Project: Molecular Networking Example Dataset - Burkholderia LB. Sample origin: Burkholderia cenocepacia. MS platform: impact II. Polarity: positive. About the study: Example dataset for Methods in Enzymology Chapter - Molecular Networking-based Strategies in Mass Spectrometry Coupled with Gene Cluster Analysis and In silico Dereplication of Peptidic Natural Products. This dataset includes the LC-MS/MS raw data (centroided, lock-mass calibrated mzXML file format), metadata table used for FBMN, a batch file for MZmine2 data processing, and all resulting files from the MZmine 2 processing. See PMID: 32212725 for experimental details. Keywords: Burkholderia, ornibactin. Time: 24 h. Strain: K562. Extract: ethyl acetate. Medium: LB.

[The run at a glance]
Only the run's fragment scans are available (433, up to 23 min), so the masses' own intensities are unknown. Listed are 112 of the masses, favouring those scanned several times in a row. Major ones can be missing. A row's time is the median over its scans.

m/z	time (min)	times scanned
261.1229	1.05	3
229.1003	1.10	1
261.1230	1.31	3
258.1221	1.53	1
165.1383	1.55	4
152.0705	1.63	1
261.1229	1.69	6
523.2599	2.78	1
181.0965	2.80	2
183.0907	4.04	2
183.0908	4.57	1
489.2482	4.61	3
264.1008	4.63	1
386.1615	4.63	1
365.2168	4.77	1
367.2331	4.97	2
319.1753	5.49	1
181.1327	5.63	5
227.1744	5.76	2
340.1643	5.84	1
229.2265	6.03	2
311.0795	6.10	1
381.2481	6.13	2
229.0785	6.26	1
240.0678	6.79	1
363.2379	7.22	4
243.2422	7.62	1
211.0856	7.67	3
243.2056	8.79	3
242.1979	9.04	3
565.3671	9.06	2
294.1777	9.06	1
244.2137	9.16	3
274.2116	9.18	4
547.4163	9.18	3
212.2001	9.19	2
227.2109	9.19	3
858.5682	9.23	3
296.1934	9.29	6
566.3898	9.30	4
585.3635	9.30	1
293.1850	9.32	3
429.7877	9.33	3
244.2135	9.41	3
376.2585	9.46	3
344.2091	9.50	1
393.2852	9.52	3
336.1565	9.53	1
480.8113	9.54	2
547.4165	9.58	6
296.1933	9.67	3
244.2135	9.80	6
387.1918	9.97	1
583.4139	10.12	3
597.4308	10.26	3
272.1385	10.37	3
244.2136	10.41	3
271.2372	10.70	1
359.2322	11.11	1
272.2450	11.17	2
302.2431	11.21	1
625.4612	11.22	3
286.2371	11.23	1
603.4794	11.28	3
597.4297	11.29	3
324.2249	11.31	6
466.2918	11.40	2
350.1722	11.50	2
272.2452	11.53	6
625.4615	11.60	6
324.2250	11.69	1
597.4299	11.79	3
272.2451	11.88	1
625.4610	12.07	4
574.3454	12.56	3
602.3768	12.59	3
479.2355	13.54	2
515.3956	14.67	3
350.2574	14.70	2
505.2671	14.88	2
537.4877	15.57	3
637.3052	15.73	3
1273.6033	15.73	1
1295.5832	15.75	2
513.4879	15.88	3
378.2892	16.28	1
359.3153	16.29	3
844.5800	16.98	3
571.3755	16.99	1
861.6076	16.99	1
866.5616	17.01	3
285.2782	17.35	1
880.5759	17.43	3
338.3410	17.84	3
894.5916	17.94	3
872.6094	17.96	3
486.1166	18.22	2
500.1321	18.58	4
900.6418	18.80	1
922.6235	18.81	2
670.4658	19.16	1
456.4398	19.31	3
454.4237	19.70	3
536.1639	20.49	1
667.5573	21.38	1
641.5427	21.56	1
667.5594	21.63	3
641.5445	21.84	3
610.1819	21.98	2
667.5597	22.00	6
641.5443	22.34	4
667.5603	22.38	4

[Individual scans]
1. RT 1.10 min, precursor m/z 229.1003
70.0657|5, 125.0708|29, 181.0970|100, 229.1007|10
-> [M+H]+ of C10H16N2O2S; a weak lead is cyclo(methionylpropyl), CSCCC1NC(=O)C2CCCN2C1=O or something close to it.

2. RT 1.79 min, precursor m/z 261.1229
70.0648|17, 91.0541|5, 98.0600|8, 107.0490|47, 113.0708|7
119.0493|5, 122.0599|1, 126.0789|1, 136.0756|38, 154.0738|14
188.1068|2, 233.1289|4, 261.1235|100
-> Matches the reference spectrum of cyclo(tyrosyl-prolyl). Formula C14H16N2O3, ion [M+H]+, structure c1cc(O)ccc1CC1N=C(O)C2CCCN2C1=O. Belongs to Organic acids and derivatives > Carboxylic acids and derivatives.

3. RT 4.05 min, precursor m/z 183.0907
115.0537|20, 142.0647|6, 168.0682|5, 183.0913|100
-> Best structure, with high confidence: Harman, Cc1nccc2c1[nH]c1ccccc12 (C12H10N2, [M+H]+). Likely class: Harmala alkaloids.
Ranked candidates for C12H10N2 [M+H]+:
  Harman, Cc1nccc2c1[nH]c1ccccc12 (92%)
  not listed (8%)

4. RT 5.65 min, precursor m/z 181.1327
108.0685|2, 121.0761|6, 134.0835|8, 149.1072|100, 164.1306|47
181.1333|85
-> Likely formula C10H16N2O ([M+H]+, ion C10H17N2O+).

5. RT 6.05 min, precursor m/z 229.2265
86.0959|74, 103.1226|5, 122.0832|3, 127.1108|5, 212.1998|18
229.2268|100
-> [M+H]+ of C13H28N2O; a weak lead is N-(5-aminopentyl)octanamide, CCCCCCCC(=O)NCCCCCN or something close to it. This structure is predicted, not taken from a compound database. Likely class: Carboximidic acids and derivatives.

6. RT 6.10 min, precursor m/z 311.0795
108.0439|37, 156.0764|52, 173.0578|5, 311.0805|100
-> [M+H]+ of C12H14N4O4S, probably Sulfadimethoxine, COc1cc(NS(=O)(=O)c2ccc(N)cc2)nc(OC)n1. Likely class: Benzene and substituted derivatives.
Ranked candidates for C12H14N4O4S [M+H]+:
  Sulfadimethoxine, COc1cc(NS(=O)(=O)c2ccc(N)cc2)nc(OC)n1 (81%)
  Sulfadoxine, COc1ncnc(NS(=O)(=O)c2ccc(N)cc2)c1OC (10%)
  sulphamoprine, COc1cc(OC)nc(NS(=O)(=O)c2ccc(N)cc2)n1 (6%)
  not listed (3%)

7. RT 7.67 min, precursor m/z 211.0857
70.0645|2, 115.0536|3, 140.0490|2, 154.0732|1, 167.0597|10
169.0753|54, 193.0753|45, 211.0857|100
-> Best structure, with high confidence: 1-acetyl beta carboline, CC(=O)c1nccc2c1[nH]c1ccccc12 (C13H10N2O, [M+H]+). Likely class: Harmala alkaloids.
Ranked candidates for C13H10N2O [M+H]+:
  1-acetyl beta carboline, CC(=O)c1nccc2c1[nH]c1ccccc12 (93%)
  not listed (7%)

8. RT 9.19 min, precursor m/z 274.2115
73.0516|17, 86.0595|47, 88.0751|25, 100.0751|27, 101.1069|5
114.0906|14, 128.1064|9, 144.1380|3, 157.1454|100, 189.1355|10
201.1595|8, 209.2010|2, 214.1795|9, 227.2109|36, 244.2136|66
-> [M+H]+ of Fragin (C13H27N3O3); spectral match. CCCCCCCC(=O)NCC(C(C)C)[N+]([O-])=NO Stereochemistry is not determined. Class: Organic nitrogen compounds > Organonitrogen compounds.

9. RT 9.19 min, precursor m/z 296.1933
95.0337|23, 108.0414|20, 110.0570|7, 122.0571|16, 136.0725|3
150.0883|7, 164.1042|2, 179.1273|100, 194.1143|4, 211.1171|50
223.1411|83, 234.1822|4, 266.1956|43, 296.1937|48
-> [M+Na]+ of C13H27N3O3, probably Fragin, CCCCCCCC(=O)NCC(C(C)C)[N+]([O-])=NO. This ion alone may not settle the call.

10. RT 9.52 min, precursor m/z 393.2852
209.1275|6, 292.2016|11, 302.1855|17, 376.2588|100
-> Tentatively CC(C)(C)C(=O)Nc1cc(NC(=O)C(C)(C)C)cc(NC(=O)C(C)(C)C)c1 (C21H33N3O3, [M+NH4]+). Likely class: Benzene and substituted derivatives.
Ranked candidates for C21H33N3O3 [M+NH4]+:
  CC(C)(C)C(=O)Nc1cc(NC(=O)C(C)(C)C)cc(NC(=O)C(C)(C)C)c1 (60%)
  not listed (40%)

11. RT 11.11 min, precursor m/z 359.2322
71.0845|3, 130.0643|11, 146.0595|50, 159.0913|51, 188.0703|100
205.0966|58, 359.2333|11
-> C10:0 N-Acyl Tryptophan, C21H30N2O3, [M+H]+, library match (level 2). SMILES CCCCCCCCCC(=O)NC(Cc1c[nH]c2ccccc12)C(=O)O

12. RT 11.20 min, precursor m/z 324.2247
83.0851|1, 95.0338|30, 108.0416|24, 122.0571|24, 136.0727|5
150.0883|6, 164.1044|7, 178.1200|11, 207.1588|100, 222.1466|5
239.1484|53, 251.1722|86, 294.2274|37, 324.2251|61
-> Likely formula C15H31N3O3 ([M+Na]+, ion C15H31N3NaO3+). This ion alone may not settle the call.

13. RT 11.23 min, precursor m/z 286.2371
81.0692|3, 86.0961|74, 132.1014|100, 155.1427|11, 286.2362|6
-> [M+H]+ of C16H31NO3; a weak lead is 2-(decanoylamino)hexanoic acid, CCCCCCCCCC(=O)NC(CCCC)C(=O)O or something close to it. Likely class: Carboxylic acids and derivatives.

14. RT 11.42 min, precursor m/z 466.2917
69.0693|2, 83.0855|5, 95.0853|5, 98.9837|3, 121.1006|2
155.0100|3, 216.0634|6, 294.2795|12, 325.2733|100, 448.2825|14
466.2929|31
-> Fragments are those of a lysophosphatidylethanolamine. Mass fits LPE 17:1, C22H44NO7P, as [M+H]+. Double-bond position and branching are not determined.

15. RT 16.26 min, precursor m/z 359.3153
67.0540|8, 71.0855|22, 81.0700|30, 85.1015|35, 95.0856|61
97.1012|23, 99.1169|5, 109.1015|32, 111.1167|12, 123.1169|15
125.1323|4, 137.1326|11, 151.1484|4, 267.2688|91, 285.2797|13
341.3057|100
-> Level 3: C21H42O4 | [M+H]+ | MG 18:0 or isomer. (monoacylglycerol)

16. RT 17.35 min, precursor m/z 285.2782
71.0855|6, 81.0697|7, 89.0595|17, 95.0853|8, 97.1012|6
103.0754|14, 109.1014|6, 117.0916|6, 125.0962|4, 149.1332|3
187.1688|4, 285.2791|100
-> [M+H]+ of C18H36O2; a weak lead is stearic acid, CCCCCCCCCCCCCCCCCC(=O)O or something close to it. Likely class: Fatty Acyls.

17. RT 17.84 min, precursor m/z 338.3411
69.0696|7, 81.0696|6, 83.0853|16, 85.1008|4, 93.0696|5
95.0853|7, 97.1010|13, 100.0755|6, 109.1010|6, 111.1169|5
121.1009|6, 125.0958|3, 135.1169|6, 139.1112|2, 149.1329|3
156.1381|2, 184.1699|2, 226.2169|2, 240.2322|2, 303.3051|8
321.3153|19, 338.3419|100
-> C22H43NO, [M+H]+: FA 22:1 amide or an isomer (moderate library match). (fatty acid amide)

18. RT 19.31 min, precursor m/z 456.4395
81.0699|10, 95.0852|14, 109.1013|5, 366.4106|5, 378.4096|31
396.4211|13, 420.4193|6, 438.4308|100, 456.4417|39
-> Probably Cer 28:0;O2, C28H57NO3, as [M+H]+.

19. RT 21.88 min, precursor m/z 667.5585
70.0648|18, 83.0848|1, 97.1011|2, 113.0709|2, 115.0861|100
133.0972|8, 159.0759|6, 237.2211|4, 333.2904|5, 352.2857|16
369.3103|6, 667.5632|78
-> Likely formula C39H74N2O6 ([M+H]+, ion C39H75N2O6+). Likely class: Carboxylic acids and derivatives.
Ranked candidates for C39H74N2O6 [M+H]+:
  CCCCCCC=CCCCCCCCC(O)CC(=O)OC(CCCCCCCCCCCCC)CC(=O)NC(CCCN)C(=O)O (in silico) (11%)
  not listed (89%)

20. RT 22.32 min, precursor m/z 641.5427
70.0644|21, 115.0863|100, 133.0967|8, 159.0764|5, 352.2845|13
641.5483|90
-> Likely formula C37H72N2O6 ([M+H]+, ion C37H73N2O6+). Likely class: Carboxylic acids and derivatives.

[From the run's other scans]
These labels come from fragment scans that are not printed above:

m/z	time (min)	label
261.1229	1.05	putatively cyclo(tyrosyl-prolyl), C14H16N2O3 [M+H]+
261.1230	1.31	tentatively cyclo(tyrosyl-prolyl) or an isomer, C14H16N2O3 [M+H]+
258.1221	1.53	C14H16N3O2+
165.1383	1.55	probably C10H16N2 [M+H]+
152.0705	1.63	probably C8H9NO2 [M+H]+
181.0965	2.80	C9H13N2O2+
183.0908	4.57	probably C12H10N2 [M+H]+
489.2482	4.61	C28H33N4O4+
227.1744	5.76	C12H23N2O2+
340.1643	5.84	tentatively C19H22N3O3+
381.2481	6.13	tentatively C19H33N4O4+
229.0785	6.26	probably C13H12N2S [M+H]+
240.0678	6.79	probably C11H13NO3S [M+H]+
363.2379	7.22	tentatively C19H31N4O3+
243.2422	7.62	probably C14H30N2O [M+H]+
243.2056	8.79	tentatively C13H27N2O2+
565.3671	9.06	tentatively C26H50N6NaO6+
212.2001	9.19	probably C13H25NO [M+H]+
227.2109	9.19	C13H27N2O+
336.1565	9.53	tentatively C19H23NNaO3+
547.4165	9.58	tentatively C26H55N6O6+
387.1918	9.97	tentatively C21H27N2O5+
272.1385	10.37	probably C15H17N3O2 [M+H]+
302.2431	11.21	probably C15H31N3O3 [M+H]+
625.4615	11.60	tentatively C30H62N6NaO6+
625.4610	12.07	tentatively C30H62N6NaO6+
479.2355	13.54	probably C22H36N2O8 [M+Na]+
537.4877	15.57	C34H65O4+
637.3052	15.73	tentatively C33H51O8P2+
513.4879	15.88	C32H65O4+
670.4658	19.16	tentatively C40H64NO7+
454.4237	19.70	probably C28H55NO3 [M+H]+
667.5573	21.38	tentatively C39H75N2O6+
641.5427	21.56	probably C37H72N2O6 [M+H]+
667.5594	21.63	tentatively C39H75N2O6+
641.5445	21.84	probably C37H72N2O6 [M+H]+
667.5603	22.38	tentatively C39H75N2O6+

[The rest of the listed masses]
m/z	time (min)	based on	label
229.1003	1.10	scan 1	tentatively cyclo(methionylpropyl) or an isomer, C10H16N2O2S [M+H]+
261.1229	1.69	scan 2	putatively cyclo(tyrosyl-prolyl), C14H16N2O3 [M+H]+
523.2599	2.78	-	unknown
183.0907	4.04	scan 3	Harman, C12H10N2 [M+H]+
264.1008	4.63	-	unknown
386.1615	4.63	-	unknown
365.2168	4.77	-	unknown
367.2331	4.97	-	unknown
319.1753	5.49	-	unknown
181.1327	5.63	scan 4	probably C10H16N2O [M+H]+
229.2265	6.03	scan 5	tentatively N-(5-aminopentyl)octanamide or an isomer, C13H28N2O [M+H]+
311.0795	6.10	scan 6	likely Sulfadimethoxine, C12H14N4O4S [M+H]+, often an added standard
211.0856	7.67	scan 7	1-acetyl beta carboline, C13H10N2O [M+H]+
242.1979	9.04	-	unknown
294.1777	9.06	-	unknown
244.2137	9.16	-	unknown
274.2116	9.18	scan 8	putatively Fragin, C13H27N3O3 [M+H]+
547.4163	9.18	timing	probably [2M+H]+ of the molecule that gives 274.2116 (putatively Fragin)
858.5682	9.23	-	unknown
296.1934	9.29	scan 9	likely Fragin, C13H27N3O3 [M+Na]+
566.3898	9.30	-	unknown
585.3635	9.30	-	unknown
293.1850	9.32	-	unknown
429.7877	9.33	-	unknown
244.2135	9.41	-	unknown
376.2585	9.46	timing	probably [M+H]+ of the molecule that gives 393.2852 (C21H33N3O3), usually a lab contaminant
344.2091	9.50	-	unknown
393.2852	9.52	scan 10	tentatively CC(C)(C)C(=O)Nc1cc(NC(=O)C(C)(C)C)cc(NC(=O)C(C)(C)C)c1, C21H33N3O3 [M+NH4]+, usually a lab contaminant
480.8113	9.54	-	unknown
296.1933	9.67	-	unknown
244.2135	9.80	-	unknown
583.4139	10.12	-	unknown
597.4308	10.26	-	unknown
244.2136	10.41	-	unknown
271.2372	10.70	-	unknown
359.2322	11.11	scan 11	putatively C10:0 N-Acyl Tryptophan, C21H30N2O3 [M+H]+
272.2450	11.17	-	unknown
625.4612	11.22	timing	probably [2M+Na]+ of the molecule that gives 302.2431 (C15H31N3O3)
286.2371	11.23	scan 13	tentatively 2-(decanoylamino)hexanoic acid or an isomer, C16H31NO3 [M+H]+
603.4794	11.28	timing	probably [2M+H]+ of the molecule that gives 302.2431 (C15H31N3O3)
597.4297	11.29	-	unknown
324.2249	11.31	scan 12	probably C15H31N3O3 [M+Na]+
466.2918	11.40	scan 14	LPE 17:1, C22H44NO7P [M+H]+
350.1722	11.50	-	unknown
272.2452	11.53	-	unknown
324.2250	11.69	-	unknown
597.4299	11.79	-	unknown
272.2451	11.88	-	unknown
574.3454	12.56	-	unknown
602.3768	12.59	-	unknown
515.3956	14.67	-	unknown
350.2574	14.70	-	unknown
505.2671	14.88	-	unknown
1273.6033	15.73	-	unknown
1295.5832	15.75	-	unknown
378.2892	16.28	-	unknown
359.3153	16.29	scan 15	tentatively MG 18:0 or an isomer, C21H42O4 [M+H]+
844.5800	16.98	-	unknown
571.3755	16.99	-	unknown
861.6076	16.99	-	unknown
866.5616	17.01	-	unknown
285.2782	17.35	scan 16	tentatively stearic acid or an isomer, C18H36O2 [M+H]+
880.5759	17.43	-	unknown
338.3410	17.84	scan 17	tentatively FA 22:1 amide or an isomer, C22H43NO [M+H]+, usually a lab contaminant
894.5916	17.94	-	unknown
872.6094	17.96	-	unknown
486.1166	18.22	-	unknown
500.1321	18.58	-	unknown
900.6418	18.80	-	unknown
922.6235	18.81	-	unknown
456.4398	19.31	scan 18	likely Cer 28:0;O2, C28H57NO3 [M+H]+
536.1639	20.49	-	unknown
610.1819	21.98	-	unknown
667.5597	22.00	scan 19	probably C39H74N2O6 [M+H]+
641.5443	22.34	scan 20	probably C37H72N2O6 [M+H]+

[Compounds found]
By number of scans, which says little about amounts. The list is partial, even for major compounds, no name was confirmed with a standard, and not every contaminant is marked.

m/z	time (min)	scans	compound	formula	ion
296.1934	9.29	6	likely Fragin	C13H27N3O3	[M+Na]+
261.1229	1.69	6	putatively cyclo(tyrosyl-prolyl)	C14H16N2O3	[M+H]+
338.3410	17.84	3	tentatively FA 22:1 amide or an isomer, usually a lab contaminant	C22H43NO	[M+H]+
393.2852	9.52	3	tentatively CC(C)(C)C(=O)Nc1cc(NC(=O)C(C)(C)C)cc(NC(=O)C(C)(C)C)c1, usually a lab contaminant	C21H33N3O3	[M+NH4]+
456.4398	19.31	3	likely Cer 28:0;O2	C28H57NO3	[M+H]+
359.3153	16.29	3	tentatively MG 18:0 or an isomer	C21H42O4	[M+H]+
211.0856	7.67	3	1-acetyl beta carboline	C13H10N2O	[M+H]+
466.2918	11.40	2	LPE 17:1	C22H44NO7P	[M+H]+
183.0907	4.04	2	Harman	C12H10N2	[M+H]+
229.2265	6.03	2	tentatively N-(5-aminopentyl)octanamide or an isomer	C13H28N2O	[M+H]+
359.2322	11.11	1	putatively C10:0 N-Acyl Tryptophan	C21H30N2O3	[M+H]+
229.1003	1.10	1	tentatively cyclo(methionylpropyl) or an isomer	C10H16N2O2S	[M+H]+
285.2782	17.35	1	tentatively stearic acid or an isomer	C18H36O2	[M+H]+
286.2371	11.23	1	tentatively 2-(decanoylamino)hexanoic acid or an isomer	C16H31NO3	[M+H]+
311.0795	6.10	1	likely Sulfadimethoxine, often an added standard	C12H14N4O4S	[M+H]+